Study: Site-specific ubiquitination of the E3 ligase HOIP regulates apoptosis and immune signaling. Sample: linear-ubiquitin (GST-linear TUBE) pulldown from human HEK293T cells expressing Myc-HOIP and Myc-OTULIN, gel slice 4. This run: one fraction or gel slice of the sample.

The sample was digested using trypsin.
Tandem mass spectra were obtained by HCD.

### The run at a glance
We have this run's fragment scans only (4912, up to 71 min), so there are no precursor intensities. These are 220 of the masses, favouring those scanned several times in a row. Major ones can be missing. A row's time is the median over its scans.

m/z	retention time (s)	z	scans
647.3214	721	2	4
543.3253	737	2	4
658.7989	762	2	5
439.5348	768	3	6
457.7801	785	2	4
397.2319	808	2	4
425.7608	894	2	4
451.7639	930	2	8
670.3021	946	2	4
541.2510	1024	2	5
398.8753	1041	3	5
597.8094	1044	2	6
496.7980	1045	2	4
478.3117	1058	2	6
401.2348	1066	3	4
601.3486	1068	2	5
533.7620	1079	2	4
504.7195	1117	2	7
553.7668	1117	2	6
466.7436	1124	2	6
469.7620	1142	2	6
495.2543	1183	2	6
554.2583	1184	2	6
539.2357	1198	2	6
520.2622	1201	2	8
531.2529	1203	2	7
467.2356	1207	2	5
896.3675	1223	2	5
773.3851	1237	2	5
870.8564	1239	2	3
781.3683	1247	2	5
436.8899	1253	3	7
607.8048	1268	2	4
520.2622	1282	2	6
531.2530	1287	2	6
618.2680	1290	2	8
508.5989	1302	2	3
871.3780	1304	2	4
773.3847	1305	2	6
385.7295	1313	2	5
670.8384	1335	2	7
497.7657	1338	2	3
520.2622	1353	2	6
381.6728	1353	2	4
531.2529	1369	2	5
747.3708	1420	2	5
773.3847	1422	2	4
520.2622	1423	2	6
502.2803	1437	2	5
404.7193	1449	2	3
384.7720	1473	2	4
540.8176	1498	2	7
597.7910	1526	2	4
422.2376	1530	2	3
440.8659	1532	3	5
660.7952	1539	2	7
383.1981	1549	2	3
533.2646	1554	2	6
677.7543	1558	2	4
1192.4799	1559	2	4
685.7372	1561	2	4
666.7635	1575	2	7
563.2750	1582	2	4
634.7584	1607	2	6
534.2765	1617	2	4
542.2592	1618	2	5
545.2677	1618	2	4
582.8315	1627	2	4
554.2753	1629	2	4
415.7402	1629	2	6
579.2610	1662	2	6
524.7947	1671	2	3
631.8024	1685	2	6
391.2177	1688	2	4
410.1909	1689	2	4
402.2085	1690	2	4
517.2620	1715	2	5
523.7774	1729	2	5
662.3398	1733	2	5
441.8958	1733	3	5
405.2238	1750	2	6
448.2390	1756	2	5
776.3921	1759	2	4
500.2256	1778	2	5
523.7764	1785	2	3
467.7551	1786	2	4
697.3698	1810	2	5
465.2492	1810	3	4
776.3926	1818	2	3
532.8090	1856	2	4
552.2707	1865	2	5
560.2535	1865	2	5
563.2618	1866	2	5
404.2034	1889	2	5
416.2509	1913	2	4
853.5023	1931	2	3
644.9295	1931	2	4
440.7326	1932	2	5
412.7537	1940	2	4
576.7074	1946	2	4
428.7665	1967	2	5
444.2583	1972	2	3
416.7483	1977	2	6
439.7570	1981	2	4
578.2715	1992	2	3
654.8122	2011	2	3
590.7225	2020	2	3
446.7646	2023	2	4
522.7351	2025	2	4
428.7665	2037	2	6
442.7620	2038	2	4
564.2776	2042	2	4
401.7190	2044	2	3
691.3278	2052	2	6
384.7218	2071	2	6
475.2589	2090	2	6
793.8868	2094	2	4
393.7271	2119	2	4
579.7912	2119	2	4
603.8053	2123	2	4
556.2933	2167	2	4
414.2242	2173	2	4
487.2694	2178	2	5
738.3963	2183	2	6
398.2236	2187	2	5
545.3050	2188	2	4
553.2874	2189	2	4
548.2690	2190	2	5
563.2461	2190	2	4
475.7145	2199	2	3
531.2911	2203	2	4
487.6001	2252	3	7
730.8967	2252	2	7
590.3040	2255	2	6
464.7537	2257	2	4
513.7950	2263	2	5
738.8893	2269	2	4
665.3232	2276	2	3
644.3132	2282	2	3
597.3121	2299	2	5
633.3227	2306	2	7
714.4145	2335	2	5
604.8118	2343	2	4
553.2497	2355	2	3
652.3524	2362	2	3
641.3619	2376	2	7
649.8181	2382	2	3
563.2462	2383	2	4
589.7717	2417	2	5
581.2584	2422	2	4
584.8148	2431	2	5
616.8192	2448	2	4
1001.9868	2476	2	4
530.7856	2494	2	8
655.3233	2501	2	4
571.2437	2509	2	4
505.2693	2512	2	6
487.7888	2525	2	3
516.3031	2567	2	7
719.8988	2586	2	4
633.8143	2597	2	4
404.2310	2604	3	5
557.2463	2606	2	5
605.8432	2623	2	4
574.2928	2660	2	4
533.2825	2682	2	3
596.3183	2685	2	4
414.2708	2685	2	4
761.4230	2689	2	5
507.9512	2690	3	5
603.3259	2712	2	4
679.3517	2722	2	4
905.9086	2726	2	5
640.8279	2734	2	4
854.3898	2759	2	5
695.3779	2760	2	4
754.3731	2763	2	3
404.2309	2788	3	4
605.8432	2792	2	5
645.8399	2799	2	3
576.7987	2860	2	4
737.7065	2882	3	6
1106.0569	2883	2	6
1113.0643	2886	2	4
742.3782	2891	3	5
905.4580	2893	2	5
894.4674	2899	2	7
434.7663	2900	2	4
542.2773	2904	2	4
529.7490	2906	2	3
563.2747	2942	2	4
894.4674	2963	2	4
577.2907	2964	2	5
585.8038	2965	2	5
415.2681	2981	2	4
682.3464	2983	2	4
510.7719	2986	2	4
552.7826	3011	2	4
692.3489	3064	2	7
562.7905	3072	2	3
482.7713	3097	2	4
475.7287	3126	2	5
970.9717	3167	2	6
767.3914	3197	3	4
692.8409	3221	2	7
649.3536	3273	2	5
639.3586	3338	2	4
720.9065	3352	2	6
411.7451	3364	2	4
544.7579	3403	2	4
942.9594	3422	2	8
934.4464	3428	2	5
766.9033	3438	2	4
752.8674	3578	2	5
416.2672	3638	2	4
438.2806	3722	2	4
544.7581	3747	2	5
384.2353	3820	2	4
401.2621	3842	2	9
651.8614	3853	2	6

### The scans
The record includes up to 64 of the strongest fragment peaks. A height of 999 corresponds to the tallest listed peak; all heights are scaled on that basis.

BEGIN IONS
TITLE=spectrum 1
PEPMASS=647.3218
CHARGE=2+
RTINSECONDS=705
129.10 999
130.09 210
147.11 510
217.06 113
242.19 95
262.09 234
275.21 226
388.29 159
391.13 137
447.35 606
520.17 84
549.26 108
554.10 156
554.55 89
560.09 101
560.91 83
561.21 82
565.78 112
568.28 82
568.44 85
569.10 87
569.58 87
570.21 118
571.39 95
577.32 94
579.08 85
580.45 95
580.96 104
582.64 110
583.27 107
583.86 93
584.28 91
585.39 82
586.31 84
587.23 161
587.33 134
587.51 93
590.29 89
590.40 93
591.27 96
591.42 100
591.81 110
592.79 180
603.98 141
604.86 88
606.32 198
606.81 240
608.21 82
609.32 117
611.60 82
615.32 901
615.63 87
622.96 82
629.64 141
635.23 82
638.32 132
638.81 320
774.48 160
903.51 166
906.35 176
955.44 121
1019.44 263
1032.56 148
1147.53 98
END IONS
Likeliest peptide: M[+15.9949]NEEKEELKK
P(correct): 0.99
Ions assigned: 129.10 -> y1-H2O | 130.09 -> y1-NH3 | 147.11 -> y1 | 262.09 -> b2 | 275.21 -> y2 | 388.29 -> y3 | 391.13 -> b3 | 520.17 -> b4 | 615.32 -> prec-CH4SO++ | 638.32 -> prec-H2O++ | 638.81 -> prec-NH3++ | 774.48 -> y6 | 903.51 -> y7 | 906.35 -> b7 | 955.44 -> b8-CH4SO | 1019.44 -> b8 | 1032.56 -> y8 | 1147.53 -> b9

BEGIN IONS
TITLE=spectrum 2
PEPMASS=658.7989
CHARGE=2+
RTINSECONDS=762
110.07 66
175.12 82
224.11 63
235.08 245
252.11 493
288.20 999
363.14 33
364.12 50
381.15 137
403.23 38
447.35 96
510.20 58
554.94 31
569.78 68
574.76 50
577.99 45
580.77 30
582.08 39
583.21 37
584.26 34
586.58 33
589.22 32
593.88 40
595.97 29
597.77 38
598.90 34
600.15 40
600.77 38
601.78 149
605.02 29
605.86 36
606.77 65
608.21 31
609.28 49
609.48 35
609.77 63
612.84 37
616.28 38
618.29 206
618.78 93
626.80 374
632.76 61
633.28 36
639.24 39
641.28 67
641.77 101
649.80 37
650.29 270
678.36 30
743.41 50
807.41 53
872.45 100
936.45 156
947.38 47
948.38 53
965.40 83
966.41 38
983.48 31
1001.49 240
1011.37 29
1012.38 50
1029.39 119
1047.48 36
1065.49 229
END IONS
Likeliest peptide: NHEEEM[+15.9949]KDLR
P(correct): 0.99
Ions assigned: 110.07 -> immonium H | 175.12 -> y1 | 224.11 -> a2 | 235.08 -> b2-NH3 | 252.11 -> b2 | 288.20 -> y2 | 363.14 -> b3-H2O | 364.12 -> b3-NH3 | 381.15 -> b3 | 403.23 -> y3 | 510.20 -> b4 | 569.78 -> y9-CH4SO++ | 601.78 -> y9++ | 626.80 -> prec-CH4SO++ | 639.24 -> b5 | 649.80 -> prec-H2O++ | 650.29 -> prec-NH3++ | 678.36 -> y5 | 743.41 -> y6-CH4SO | 807.41 -> y6 | 872.45 -> y7-CH4SO | 936.45 -> y7 | 965.40 -> b8-CH4SO | 1001.49 -> y8-CH4SO | 1012.38 -> b8-NH3 | 1029.39 -> b8 | 1047.48 -> y8-H2O | 1065.49 -> y8

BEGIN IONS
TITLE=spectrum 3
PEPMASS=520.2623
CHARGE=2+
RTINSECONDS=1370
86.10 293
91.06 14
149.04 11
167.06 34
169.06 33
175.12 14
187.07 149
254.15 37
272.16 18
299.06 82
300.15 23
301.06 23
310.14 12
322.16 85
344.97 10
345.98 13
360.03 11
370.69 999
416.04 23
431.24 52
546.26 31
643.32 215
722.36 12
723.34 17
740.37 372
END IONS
Likeliest peptide: EGIPPDQQR
P(correct): 0.99
Ions assigned: 86.10 -> immonium L/I | 169.06 -> b2-H2O | 175.12 -> y1 | 187.07 -> b2 | 272.16 -> a3 | 300.15 -> b3 | 310.14 -> int. PPD | 322.16 -> y5++ | 370.69 -> y6++ | 431.24 -> y3 | 546.26 -> y4 | 643.32 -> y5 | 722.36 -> y6-H2O | 723.34 -> y6-NH3 | 740.37 -> y6

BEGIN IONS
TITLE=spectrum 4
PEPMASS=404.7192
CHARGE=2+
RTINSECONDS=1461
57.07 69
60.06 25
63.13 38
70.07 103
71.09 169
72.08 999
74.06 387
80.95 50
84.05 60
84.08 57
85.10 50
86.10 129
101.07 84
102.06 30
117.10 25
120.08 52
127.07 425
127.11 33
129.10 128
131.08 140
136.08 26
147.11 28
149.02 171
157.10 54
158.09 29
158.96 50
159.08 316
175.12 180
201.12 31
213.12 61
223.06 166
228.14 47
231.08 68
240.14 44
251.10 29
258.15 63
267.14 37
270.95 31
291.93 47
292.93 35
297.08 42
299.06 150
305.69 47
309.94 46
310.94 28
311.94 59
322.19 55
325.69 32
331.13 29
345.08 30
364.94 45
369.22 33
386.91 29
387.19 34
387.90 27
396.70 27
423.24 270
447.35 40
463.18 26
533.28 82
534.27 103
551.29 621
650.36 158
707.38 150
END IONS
Likeliest peptide: TGVQTFR
P(correct): 0.99
Ions assigned: 72.08 -> immonium V | 74.06 -> a1 | 84.05 -> immonium Q-NH3 | 101.07 -> immonium Q | 120.08 -> immonium F | 129.10 -> int. GV-CO | 131.08 -> a2 | 157.10 -> int. GV | 158.09 -> y1-NH3 | 159.08 -> b2 | 175.12 -> y1 | 228.14 -> int. VQ | 240.14 -> b3-H2O | 258.15 -> b3 | 267.14 -> y4-H2O++ | 322.19 -> y2 | 325.69 -> y5++ | 423.24 -> y3 | 533.28 -> y4-H2O | 534.27 -> y4-NH3 | 551.29 -> y4 | 650.36 -> y5 | 707.38 -> y6

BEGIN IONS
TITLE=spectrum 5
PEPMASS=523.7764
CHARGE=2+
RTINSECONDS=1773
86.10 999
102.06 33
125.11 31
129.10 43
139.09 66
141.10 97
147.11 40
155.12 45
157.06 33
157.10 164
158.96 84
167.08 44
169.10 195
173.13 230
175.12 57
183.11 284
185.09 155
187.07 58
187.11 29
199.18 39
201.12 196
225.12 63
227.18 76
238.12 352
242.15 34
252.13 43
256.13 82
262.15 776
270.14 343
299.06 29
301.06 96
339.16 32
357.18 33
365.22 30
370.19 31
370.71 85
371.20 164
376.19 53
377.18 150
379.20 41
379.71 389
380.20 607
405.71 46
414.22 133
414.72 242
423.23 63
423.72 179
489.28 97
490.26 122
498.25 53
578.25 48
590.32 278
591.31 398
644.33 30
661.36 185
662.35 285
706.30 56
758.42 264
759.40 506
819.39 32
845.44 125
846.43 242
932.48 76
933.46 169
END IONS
Likeliest peptide: LSSPATLN[+0.9840]SR
P(correct): 0.99
Ions assigned: 86.10 -> immonium L/I | 141.10 -> int. PA-CO | 157.10 -> int. SP-CO | 167.08 -> int. SP-H2O | 169.10 -> int. PA | 173.13 -> a2 | 175.12 -> y1 | 183.11 -> b2-H2O | 185.09 -> int. SP | 201.12 -> b2 | 238.12 -> int. SPA-H2O | 256.13 -> int. SPA | 262.15 -> y2 | 270.14 -> b3-H2O | 357.18 -> int. SPAT | 371.20 -> y7-H2O++ | 377.18 -> y3 | 380.20 -> y7++ | 414.72 -> y8-H2O++ | 423.72 -> y8++ | 490.26 -> y4 | 498.25 -> int. PATLN[+0.9840] | 591.31 -> y5 | 644.33 -> y6-H2O | 662.35 -> y6 | 759.40 -> y7 | 846.43 -> y8 | 933.46 -> y9

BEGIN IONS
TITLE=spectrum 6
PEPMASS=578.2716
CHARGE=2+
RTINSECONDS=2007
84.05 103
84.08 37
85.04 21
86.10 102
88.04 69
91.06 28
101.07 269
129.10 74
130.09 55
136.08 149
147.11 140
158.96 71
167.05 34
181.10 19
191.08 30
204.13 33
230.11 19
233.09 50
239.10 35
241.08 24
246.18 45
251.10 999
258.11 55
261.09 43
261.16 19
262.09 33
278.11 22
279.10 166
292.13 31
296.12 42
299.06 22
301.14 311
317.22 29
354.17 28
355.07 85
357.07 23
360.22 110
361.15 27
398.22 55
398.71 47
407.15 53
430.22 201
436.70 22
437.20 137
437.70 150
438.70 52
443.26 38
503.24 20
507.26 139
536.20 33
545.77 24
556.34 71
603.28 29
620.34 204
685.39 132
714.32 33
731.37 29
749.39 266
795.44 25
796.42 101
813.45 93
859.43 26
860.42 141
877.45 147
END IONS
Likeliest peptide: DYQELM[+15.9949]NVK
P(correct): 0.99
Ions assigned: 84.05 -> immonium E-H2O | 84.08 -> immonium K-NH3 | 86.10 -> immonium L/I | 88.04 -> a1 | 101.07 -> immonium Q | 129.10 -> y1-H2O | 130.09 -> y1-NH3 | 136.08 -> immonium Y | 147.11 -> y1 | 230.11 -> int. QE-CO | 246.18 -> y2 | 251.10 -> a2 | 258.11 -> int. QE | 261.09 -> b2-H2O | 262.09 -> int. M[+15.9949]N | 279.10 -> b2 | 292.13 -> int. YQ | 360.22 -> y3 | 361.15 -> int. M[+15.9949]NV | 407.15 -> b3 | 430.22 -> y7-H2O++ | 443.26 -> y4-CH4SO | 507.26 -> y4 | 536.20 -> b4 | 556.34 -> y5-CH4SO | 620.34 -> y5 | 685.39 -> y6-CH4SO | 731.37 -> y6-H2O | 749.39 -> y6 | 813.45 -> y7-CH4SO | 859.43 -> y7-H2O | 860.42 -> y7-NH3 | 877.45 -> y7

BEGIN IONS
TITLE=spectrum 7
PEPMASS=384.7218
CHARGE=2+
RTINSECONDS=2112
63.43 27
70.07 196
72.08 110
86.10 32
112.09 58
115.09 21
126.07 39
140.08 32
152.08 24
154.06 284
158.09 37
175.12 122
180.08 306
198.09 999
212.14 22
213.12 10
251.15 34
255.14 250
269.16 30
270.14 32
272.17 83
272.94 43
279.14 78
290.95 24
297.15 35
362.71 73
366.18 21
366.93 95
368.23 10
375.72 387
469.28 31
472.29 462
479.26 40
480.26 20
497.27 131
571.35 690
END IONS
Likeliest peptide: APQSIPR
P(correct): 0.55
Other possibilities: something else 0.45
Ions assigned: 70.07 -> immonium P | 86.10 -> immonium L/I | 112.09 -> immonium R-NH3 | 158.09 -> y1-NH3 | 175.12 -> y1 | 255.14 -> y2-NH3 | 269.16 -> a3 | 272.17 -> y2 | 279.14 -> b3-H2O | 297.15 -> b3 | 366.18 -> b4-H2O | 368.23 -> y3-NH3 | 375.72 -> prec-H2O++ | 469.28 -> a5 | 472.29 -> y4 | 479.26 -> b5-H2O | 497.27 -> b5

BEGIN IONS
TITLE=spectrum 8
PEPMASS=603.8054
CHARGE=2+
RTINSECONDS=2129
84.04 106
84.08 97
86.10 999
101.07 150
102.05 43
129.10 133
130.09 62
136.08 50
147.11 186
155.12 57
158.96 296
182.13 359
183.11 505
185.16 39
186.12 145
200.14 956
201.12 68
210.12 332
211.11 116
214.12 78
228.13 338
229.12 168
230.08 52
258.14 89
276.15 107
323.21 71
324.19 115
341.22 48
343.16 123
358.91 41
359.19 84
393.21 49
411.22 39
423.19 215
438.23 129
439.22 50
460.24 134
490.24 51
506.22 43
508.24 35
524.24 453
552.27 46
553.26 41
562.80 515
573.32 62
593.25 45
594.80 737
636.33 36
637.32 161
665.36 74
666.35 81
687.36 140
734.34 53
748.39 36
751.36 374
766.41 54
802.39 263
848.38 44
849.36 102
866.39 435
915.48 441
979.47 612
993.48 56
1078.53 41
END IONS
Likeliest peptide: QVLDNLTM[+15.9949]EK
P(correct): 0.99
Ions assigned: 84.04 -> immonium E-H2O | 84.08 -> immonium K-NH3 | 86.10 -> immonium L/I | 101.07 -> a1 | 102.05 -> immonium E | 129.10 -> y1-H2O | 130.09 -> y1-NH3 | 147.11 -> y1 | 200.14 -> a2 | 201.12 -> int. LD-CO | 210.12 -> b2-H2O | 211.11 -> b2-NH3 | 228.13 -> b2 | 229.12 -> int. LD | 230.08 -> int. DN | 258.14 -> y2-H2O | 276.15 -> y2 | 323.21 -> b3-H2O | 324.19 -> b3-NH3 | 341.22 -> b3 | 343.16 -> int. LDN | 359.19 -> y3-CH4SO | 423.19 -> y3 | 438.23 -> b4-H2O | 439.22 -> b4-NH3 | 460.24 -> y4-CH4SO | 490.24 -> y8++ | 506.22 -> y4-H2O | 524.24 -> y4 | 552.27 -> b5-H2O | 553.26 -> b5-NH3 | 573.32 -> y5-CH4SO | 594.80 -> prec-H2O++ | 637.32 -> y5 | 665.36 -> b6-H2O | 687.36 -> y6-CH4SO | 734.34 -> y6-NH3 | 751.36 -> y6 | 766.41 -> b7-H2O | 802.39 -> y7-CH4SO | 848.38 -> y7-H2O | 849.36 -> y7-NH3 | 866.39 -> y7 | 915.48 -> y8-CH4SO | 979.47 -> y8

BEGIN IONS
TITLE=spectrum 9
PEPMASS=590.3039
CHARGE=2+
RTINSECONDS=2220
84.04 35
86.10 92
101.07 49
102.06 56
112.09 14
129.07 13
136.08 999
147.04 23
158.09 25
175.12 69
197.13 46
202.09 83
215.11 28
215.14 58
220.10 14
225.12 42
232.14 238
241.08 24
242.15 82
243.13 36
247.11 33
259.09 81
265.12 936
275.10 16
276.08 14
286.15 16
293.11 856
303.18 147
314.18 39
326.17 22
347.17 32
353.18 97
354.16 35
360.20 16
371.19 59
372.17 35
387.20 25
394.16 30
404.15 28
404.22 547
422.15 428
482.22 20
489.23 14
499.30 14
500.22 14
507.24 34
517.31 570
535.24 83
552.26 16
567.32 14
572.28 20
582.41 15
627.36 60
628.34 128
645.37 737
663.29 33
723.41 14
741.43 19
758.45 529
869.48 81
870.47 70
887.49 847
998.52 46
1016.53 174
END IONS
Likeliest peptide: YEELQITAGR
P(correct): 0.99
Ions assigned: 84.04 -> immonium E-H2O | 86.10 -> immonium L/I | 101.07 -> immonium Q | 102.06 -> immonium E | 112.09 -> immonium R-NH3 | 129.07 -> int. AG | 136.08 -> immonium Y | 158.09 -> y1-NH3 | 175.12 -> y1 | 197.13 -> int. IT-H2O | 215.11 -> y2-NH3 | 215.14 -> int. IT | 225.12 -> int. EL-H2O | 232.14 -> y2 | 241.08 -> int. EE-H2O | 242.15 -> int. LQ | 243.13 -> int. EL | 259.09 -> int. EE | 265.12 -> a2 | 275.10 -> b2-H2O | 286.15 -> y3-NH3 | 293.11 -> b2 | 303.18 -> y3 | 314.18 -> y6-H2O++ | 353.18 -> int. ELQ-H2O | 354.16 -> int. EEL-H2O | 371.19 -> int. ELQ | 372.17 -> int. EEL | 387.20 -> y4-NH3 | 394.16 -> a3 | 404.15 -> b3-H2O | 404.22 -> y4 | 422.15 -> b3 | 499.30 -> y5-H2O | 507.24 -> a4 | 517.31 -> y5 | 535.24 -> b4 | 627.36 -> y6-H2O | 628.34 -> y6-NH3 | 645.37 -> y6 | 663.29 -> b5 | 741.43 -> y7-NH3 | 758.45 -> y7 | 869.48 -> y8-H2O | 870.47 -> y8-NH3 | 887.49 -> y8 | 998.52 -> y9-H2O | 1016.53 -> y9

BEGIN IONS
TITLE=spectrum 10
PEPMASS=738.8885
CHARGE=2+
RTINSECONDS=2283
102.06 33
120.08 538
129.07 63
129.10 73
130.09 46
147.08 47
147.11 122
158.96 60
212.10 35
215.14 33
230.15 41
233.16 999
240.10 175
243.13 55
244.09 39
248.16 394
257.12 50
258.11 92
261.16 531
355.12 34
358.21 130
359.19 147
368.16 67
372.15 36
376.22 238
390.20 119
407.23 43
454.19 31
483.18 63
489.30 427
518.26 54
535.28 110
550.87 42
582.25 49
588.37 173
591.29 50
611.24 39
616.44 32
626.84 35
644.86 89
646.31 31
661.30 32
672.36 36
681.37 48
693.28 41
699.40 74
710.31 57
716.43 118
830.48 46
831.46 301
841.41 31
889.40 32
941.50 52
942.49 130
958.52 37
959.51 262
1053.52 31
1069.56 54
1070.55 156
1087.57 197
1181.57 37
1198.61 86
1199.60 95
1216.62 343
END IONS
Likeliest peptide: FLEQQNQVLETK
P(correct): 0.99
Ions assigned: 102.06 -> immonium E | 120.08 -> immonium F | 129.10 -> y1-H2O | 130.09 -> y1-NH3 | 147.11 -> y1 | 215.14 -> int. LE-CO | 230.15 -> y2-H2O | 233.16 -> a2 | 240.10 -> int. EQ-H2O | 243.13 -> int. LE | 248.16 -> y2 | 257.12 -> int. QQ | 258.11 -> int. EQ | 261.16 -> b2 | 359.19 -> y3-H2O | 390.20 -> b3 | 407.23 -> y7-H2O++ | 518.26 -> b4 | 535.28 -> y9-H2O++ | 646.31 -> b5 | 699.40 -> y6-H2O | 831.46 -> y7 | 941.50 -> y8-H2O | 942.49 -> y8-NH3 | 959.51 -> y8 | 1069.56 -> y9-H2O | 1070.55 -> y9-NH3 | 1087.57 -> y9 | 1198.61 -> y10-H2O | 1199.60 -> y10-H2O isotope | 1216.62 -> y10

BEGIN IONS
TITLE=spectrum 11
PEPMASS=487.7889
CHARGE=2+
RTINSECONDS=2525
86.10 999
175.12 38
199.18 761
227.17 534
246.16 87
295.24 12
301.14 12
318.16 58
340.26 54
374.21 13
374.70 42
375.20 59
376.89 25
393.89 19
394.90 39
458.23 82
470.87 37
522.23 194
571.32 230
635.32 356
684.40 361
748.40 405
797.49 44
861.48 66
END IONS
Likeliest peptide: LLILM[+15.9949]EAR
P(correct): 0.99
Ions assigned: 86.10 -> immonium L/I | 175.12 -> y1 | 199.18 -> a2 | 227.17 -> b2 | 246.16 -> y2 | 318.16 -> y5++ | 340.26 -> b3 | 374.21 -> int. ILM[+15.9949] | 374.70 -> y6++ | 375.20 -> y3 | 458.23 -> y4-CH4SO | 522.23 -> y4 | 571.32 -> y5-CH4SO | 635.32 -> y5 | 684.40 -> y6-CH4SO | 748.40 -> y6 | 797.49 -> y7-CH4SO | 861.48 -> y7

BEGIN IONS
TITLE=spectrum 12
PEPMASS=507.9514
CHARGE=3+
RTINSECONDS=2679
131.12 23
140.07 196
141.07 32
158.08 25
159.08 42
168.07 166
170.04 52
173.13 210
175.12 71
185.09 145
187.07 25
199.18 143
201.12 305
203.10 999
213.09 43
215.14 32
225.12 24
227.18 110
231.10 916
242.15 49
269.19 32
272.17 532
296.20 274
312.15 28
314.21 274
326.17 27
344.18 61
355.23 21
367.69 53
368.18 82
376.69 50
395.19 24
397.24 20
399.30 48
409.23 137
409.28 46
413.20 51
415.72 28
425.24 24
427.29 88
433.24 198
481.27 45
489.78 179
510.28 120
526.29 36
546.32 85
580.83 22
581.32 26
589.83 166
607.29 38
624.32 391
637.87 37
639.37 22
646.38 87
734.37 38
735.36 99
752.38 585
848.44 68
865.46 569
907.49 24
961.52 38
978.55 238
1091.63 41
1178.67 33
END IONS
Likeliest peptide: TELSLLLQNTHPR
P(correct): 0.99
Ions assigned: 173.13 -> int. LS-CO | 175.12 -> y1 | 199.18 -> int. LL-CO | 201.12 -> int. LS | 203.10 -> a2 | 213.09 -> b2-H2O | 227.18 -> int. LL | 231.10 -> b2 | 242.15 -> int. LQ | 272.17 -> y2 | 296.20 -> int. LSL-H2O | 314.21 -> int. LSL | 326.17 -> b3-H2O | 344.18 -> b3 | 355.23 -> int. LLQ | 367.69 -> y6-H2O++ | 368.18 -> y6-NH3++ | 376.69 -> y6++ | 409.23 -> y3 | 413.20 -> b4-H2O | 427.29 -> int. LSLL | 433.24 -> y7++ | 481.27 -> y8-NH3++ | 489.78 -> y8++ | 510.28 -> y4 | 526.29 -> b5-H2O | 546.32 -> y9++ | 580.83 -> y10-H2O++ | 581.32 -> y10-NH3++ | 589.83 -> y10++ | 607.29 -> y5-NH3 | 624.32 -> y5 | 637.87 -> y11-NH3++ | 639.37 -> b6-H2O | 646.38 -> y11++ | 734.37 -> y6-H2O | 735.36 -> y6-NH3 | 752.38 -> y6 | 848.44 -> y7-NH3 | 865.46 -> y7 | 961.52 -> y8-NH3 | 978.55 -> y8 | 1091.63 -> y9 | 1178.67 -> y10

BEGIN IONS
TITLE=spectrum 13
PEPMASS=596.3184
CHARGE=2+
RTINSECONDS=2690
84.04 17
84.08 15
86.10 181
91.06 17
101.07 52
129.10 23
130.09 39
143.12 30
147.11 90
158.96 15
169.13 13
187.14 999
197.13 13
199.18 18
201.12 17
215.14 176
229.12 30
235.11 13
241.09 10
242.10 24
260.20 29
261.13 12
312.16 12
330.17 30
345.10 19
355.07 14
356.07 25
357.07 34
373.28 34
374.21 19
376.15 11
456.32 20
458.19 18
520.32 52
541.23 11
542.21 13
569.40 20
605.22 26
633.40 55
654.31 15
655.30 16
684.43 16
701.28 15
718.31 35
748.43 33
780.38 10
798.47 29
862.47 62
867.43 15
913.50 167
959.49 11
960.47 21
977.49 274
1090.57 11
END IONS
Likeliest peptide: TLN[+0.9840]NDIM[+15.9949]LIK
P(correct): 0.99
Ions assigned: 84.08 -> immonium K-NH3 | 86.10 -> immonium L/I | 129.10 -> y1-H2O | 130.09 -> y1-NH3 | 147.11 -> y1 | 187.14 -> a2 | 197.13 -> b2-H2O | 201.12 -> int. LN[+0.9840]-CO | 215.14 -> b2 | 229.12 -> int. LN[+0.9840] | 260.20 -> y2 | 261.13 -> int. IM[+15.9949] | 312.16 -> b3-H2O | 330.17 -> b3 | 345.10 -> int. N[+0.9840]ND | 373.28 -> y3 | 374.21 -> int. IM[+15.9949]L | 376.15 -> int. DIM[+15.9949] | 456.32 -> y4-CH4SO | 458.19 -> int. LN[+0.9840]ND | 520.32 -> y4 | 541.23 -> b5-H2O | 542.21 -> b5-NH3 | 569.40 -> y5-CH4SO | 633.40 -> y5 | 654.31 -> b6-H2O | 655.30 -> b6-NH3 | 684.43 -> y6-CH4SO | 748.43 -> y6 | 798.47 -> y7-CH4SO | 862.47 -> y7 | 913.50 -> y8-CH4SO | 959.49 -> y8-H2O | 960.47 -> y8-NH3 | 977.49 -> y8 | 1090.57 -> y9

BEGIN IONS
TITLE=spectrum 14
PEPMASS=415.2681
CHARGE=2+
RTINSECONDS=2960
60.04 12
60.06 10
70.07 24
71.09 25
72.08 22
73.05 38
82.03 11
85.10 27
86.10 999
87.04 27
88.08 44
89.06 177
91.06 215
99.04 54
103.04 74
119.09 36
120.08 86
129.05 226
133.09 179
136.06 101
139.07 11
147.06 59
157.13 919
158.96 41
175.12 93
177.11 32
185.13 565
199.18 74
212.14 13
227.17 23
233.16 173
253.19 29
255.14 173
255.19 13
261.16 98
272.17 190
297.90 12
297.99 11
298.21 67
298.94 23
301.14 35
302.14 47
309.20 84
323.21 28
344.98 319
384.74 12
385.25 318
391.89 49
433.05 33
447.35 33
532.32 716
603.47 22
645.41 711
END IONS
Likeliest peptide: ALLFIPR
P(correct): 0.95
Ions assigned: 70.07 -> immonium P | 86.10 -> immonium L/I | 120.08 -> immonium F | 157.13 -> a2 | 175.12 -> y1 | 185.13 -> b2 | 199.18 -> int. LL-CO | 227.17 -> int. LL | 233.16 -> int. LF-CO | 255.14 -> y2-NH3 | 261.16 -> int. LF | 272.17 -> y2 | 298.21 -> b3 | 323.21 -> y5++ | 385.25 -> y3 | 532.32 -> y4 | 645.41 -> y5

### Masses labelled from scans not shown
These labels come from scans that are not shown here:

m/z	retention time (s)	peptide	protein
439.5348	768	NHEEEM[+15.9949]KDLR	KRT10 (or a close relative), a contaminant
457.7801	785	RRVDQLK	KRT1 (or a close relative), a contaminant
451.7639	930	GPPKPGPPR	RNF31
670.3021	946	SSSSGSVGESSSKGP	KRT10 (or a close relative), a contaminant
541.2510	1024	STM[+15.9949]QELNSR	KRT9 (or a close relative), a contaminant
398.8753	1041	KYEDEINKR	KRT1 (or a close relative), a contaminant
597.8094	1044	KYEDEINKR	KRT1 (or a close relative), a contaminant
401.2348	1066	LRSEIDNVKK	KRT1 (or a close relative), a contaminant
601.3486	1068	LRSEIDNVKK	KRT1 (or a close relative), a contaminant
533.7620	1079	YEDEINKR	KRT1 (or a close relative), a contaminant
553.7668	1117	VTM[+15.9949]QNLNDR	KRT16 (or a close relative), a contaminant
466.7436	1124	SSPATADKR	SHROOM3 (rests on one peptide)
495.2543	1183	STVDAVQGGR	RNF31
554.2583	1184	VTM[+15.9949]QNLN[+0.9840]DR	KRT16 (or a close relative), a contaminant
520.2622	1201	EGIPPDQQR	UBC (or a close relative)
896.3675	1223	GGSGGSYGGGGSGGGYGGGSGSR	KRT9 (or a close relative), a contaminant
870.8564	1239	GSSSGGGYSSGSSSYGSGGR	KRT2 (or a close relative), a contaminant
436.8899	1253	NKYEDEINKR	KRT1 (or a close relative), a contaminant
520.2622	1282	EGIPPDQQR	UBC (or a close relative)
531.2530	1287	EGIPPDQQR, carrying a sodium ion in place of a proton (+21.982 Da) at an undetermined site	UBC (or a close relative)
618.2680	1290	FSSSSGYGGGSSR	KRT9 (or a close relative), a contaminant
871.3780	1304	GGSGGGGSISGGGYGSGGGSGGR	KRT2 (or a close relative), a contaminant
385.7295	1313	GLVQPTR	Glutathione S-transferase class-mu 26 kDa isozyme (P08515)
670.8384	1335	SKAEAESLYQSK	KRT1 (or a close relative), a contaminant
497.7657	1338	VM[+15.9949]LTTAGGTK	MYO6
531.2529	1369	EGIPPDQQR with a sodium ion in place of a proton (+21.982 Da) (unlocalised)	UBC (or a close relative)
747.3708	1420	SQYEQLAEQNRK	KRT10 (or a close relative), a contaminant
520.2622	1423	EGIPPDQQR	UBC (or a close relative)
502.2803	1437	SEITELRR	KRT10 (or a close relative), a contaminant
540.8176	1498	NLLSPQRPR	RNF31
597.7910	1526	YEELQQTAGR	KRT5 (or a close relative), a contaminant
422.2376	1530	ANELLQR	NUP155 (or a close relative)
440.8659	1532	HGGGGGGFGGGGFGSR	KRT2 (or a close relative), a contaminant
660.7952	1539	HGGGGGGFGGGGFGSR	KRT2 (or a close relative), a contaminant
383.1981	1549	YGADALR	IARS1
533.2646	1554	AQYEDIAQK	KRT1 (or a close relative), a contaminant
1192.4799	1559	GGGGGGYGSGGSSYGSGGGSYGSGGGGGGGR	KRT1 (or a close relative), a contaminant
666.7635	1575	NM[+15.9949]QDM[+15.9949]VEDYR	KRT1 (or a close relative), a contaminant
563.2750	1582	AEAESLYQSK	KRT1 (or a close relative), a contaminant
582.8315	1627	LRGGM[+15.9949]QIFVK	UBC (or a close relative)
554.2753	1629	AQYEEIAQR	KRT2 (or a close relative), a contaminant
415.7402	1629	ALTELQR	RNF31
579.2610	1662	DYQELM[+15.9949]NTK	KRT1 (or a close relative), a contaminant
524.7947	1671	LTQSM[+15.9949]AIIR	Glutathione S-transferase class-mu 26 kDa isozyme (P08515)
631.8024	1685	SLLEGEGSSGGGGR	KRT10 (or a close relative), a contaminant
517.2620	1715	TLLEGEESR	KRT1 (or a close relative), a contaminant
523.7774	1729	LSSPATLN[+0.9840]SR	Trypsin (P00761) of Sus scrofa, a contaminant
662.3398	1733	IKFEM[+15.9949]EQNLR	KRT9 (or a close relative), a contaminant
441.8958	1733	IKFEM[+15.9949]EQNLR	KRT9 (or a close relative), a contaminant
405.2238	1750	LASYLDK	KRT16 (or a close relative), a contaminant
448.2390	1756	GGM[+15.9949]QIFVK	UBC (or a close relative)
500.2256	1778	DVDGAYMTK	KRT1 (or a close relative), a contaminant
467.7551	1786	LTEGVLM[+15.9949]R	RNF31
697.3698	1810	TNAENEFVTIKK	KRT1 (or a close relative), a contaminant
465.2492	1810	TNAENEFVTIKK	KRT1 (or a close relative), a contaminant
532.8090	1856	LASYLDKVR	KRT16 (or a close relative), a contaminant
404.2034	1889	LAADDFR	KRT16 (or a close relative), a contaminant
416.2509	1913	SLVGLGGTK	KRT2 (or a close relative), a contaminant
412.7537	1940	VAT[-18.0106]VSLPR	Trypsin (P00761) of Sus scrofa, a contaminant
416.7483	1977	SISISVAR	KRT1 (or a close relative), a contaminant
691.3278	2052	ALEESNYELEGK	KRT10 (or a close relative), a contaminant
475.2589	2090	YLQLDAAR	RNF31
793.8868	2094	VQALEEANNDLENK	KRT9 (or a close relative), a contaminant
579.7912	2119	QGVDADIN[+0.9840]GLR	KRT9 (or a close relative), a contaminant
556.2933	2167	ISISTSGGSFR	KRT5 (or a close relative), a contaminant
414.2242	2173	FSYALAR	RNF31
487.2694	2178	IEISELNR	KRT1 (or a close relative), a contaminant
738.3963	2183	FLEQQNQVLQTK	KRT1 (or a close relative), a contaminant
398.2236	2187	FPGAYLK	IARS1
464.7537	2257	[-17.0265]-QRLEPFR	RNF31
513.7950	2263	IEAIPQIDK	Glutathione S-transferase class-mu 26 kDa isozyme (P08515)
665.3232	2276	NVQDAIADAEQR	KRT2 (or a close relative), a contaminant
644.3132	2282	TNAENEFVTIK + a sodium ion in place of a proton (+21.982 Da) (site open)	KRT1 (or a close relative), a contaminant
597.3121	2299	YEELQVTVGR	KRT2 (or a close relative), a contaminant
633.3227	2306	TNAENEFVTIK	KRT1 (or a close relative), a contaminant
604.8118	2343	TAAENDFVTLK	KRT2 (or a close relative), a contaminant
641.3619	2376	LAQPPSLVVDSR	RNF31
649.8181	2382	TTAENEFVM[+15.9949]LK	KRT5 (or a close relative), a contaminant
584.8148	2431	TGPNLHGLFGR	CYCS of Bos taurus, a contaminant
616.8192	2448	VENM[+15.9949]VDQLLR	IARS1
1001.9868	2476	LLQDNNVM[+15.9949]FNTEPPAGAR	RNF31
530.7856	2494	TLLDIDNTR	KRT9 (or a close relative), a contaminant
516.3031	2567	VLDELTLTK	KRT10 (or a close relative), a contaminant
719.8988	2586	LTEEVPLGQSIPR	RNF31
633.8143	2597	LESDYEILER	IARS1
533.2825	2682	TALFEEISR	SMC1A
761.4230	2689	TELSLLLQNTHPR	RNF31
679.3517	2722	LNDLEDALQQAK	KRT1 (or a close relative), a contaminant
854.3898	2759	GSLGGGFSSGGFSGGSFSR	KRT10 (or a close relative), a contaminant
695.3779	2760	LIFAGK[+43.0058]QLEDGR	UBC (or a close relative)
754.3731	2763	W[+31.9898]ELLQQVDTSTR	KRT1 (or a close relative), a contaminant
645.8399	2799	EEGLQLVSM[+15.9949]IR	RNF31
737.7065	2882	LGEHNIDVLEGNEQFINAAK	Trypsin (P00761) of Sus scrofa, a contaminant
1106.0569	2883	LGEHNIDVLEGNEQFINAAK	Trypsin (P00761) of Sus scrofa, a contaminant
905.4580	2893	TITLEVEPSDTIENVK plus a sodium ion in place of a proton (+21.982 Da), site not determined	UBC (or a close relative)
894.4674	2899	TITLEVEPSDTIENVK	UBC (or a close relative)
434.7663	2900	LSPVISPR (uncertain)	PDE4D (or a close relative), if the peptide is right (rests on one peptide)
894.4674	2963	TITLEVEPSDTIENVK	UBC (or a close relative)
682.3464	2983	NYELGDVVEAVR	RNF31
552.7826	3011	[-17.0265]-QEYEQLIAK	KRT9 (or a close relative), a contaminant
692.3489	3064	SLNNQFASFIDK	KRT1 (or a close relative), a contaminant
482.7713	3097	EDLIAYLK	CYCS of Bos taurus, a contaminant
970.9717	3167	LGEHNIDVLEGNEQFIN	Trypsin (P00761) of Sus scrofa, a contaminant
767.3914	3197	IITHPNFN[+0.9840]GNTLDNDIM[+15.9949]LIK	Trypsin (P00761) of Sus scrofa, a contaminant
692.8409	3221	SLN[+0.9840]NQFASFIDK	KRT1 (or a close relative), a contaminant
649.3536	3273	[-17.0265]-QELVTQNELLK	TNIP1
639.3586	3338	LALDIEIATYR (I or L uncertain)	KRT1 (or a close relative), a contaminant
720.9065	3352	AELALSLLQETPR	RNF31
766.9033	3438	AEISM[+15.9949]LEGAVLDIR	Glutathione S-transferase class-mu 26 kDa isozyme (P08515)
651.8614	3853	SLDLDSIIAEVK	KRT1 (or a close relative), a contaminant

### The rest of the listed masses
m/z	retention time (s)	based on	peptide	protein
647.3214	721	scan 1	M[+15.9949]NEEKEELKK	TNIP1
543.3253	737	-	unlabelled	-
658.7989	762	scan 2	NHEEEM[+15.9949]KDLR	KRT10 (or a close relative), a contaminant
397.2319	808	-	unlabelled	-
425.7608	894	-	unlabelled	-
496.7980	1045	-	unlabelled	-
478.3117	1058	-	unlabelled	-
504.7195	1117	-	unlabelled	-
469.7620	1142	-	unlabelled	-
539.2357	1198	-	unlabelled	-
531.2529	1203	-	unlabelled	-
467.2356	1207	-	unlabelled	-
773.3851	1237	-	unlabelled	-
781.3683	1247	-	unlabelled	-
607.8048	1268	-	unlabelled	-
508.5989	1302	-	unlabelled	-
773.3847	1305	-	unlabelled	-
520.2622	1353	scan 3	EGIPPDQQR	UBC (or a close relative)
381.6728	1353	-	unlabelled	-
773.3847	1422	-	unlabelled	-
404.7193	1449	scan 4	TGVQTFR	COPA
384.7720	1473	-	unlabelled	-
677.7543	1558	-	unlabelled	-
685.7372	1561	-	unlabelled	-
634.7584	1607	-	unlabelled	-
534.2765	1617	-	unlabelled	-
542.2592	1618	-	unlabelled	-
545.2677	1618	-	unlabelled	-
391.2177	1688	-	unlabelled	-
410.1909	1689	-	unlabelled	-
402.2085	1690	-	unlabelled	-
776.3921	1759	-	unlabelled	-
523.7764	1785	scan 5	LSSPATLN[+0.9840]SR	Trypsin (P00761) of Sus scrofa, a contaminant
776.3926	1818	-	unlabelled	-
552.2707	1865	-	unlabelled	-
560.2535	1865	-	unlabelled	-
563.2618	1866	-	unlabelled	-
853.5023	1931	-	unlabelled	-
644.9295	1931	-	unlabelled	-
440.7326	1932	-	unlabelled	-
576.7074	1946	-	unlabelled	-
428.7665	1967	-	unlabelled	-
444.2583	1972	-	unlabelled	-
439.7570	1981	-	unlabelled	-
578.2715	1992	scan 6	DYQELM[+15.9949]NVK	KRT2 (or a close relative), a contaminant
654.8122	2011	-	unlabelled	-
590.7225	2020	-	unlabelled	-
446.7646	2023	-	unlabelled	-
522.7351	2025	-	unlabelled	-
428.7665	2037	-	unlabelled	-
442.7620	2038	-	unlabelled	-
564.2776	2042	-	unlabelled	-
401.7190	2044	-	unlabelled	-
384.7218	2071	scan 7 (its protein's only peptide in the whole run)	APQSIPR (uncertain)	ATG9A, if the peptide is right (rests on one peptide)
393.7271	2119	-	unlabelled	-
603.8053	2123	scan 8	QVLDNLTM[+15.9949]EK	KRT9 (or a close relative), a contaminant
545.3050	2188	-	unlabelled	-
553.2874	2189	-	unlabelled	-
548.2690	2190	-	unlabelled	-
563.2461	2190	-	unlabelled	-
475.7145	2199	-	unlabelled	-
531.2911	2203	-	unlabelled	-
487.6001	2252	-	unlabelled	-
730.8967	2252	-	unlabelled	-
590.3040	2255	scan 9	YEELQITAGR	KRT1 (or a close relative), a contaminant
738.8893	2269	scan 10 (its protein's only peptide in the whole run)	FLEQQNQVLETK	KRT73 (or a close relative), a contaminant (rests on one peptide)
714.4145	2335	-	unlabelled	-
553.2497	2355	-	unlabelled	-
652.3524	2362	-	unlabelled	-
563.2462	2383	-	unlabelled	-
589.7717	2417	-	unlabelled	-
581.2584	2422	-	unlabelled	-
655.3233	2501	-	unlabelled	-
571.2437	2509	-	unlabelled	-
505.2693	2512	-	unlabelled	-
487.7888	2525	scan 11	LLILM[+15.9949]EAR	IARS1
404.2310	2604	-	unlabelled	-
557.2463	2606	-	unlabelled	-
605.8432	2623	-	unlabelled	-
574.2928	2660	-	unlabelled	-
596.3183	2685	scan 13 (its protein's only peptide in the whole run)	TLN[+0.9840]NDIM[+15.9949]LIK	PRSS1 (rests on one peptide)
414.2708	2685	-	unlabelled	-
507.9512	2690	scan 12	TELSLLLQNTHPR	RNF31
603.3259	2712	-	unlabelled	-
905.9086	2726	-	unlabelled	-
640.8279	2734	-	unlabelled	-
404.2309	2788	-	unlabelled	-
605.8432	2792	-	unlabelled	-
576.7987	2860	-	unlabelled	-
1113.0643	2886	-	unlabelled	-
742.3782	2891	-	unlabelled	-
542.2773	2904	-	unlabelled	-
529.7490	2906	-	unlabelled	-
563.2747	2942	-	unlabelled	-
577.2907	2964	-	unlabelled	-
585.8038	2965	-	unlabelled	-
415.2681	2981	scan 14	ALLFIPR	HSP90AB1 (or a close relative)
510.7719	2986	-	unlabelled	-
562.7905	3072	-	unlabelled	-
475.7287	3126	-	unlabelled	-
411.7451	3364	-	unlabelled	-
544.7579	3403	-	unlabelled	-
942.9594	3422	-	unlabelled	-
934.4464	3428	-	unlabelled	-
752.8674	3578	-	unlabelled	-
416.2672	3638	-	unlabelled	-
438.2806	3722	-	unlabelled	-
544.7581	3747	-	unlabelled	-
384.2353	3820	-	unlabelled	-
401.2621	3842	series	probably a PEG-type polymer or detergent, in a series 44.026 Da apart in neutral mass	-

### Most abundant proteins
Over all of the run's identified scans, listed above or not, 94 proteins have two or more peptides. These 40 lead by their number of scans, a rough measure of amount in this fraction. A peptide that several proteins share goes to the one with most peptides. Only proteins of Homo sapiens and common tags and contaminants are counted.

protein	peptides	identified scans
Trypsin (P00761, Sus scrofa), a common contaminant	14	345
Keratin, type II cytoskeletal 1 (KRT1, P04264), a common contaminant	44	229
E3 ubiquitin-protein ligase RNF31 (RNF31, Q96EP0)	45	197
Polyubiquitin-C (UBC, P0CG48) (or a close relative)	14	194
Keratin, type I cytoskeletal 10 (KRT10, P13645), a common contaminant	29	133
Keratin, type I cytoskeletal 9 (KRT9, P35527), a common contaminant	24	130
Keratin, type II cytoskeletal 2 epidermal (KRT2, P35908), a common contaminant	38	118
Isoleucine--tRNA ligase, cytoplasmic (IARS1, P41252)	30	62
Coatomer subunit alpha (COPA, P53621)	33	58
ATP-dependent RNA helicase A (DHX9, Q08211)	30	54
Structural maintenance of chromosomes protein 1A (SMC1A, Q14683)	36	50
Keratin, type I cytoskeletal 16 (KRT16, P08779), a common contaminant	13	42
TNFAIP3-interacting protein 1 (TNIP1, Q15025)	5	42
Leucine-rich PPR motif-containing protein, mitochondrial (LRPPRC, P42704)	33	41
Unconventional myosin-VI (MYO6, Q9UM54)	26	41
Structural maintenance of chromosomes protein 3 (SMC3, Q9UQE7)	27	36
Desmoplakin (DSP, P15924)	31	33
Glutathione S-transferase class-mu 26 kDa isozyme (P08515, Schistosoma japonicum)	13	33
Keratin, type II cytoskeletal 5 (KRT5, P13647), a common contaminant	18	31
Valine--tRNA ligase (VARS1, P26640)	20	30
Heat shock 70 kDa protein 1A (HSPA1A, P0DMV8)	18	30
Phosphoribosylformylglycinamidine synthase (PFAS, O15067)	16	24
FACT complex subunit SPT16 (SUPT16H, Q9Y5B9)	18	22
Cytochrome c (CYCS, P62894, Bos taurus), a common contaminant	6	21
Keratin, type I cytoskeletal 14 (KRT14, P02533), a common contaminant	10	19
Angiomotin (AMOT, Q4VCS5)	14	18
Nuclear pore complex protein Nup155 (NUP155, O75694)	14	17
Junction plakoglobin (JUP, P14923)	11	14
DNA repair protein RAD50 (RAD50, Q92878)	11	14
TRPM8 channel-associated factor 1 (TCAF1, Q9Y4C2)	8	12
Keratin, type II cytoskeletal 6B (KRT6B, P04259) (or a close relative), a common contaminant	8	11
General transcription factor II-I (GTF2I, P78347)	9	10
Rab3 GTPase-activating protein non-catalytic subunit (RAB3GAP2, Q9H2M9)	9	10
Anillin (ANLN, Q9NQW6)	9	10
Heat shock protein HSP 90-beta (HSP90AB1, P08238)	8	10
Heat shock cognate 71 kDa protein (HSPA8, P11142)	8	9
Structural maintenance of chromosomes protein 2 (SMC2, O95347)	8	9
Large proline-rich protein BAG6 (BAG6, P46379)	8	9
Hornerin (HRNR, Q86YZ3), a common contaminant	7	9
Ubiquitin thioesterase otulin (OTULIN, Q96BN8)	7	9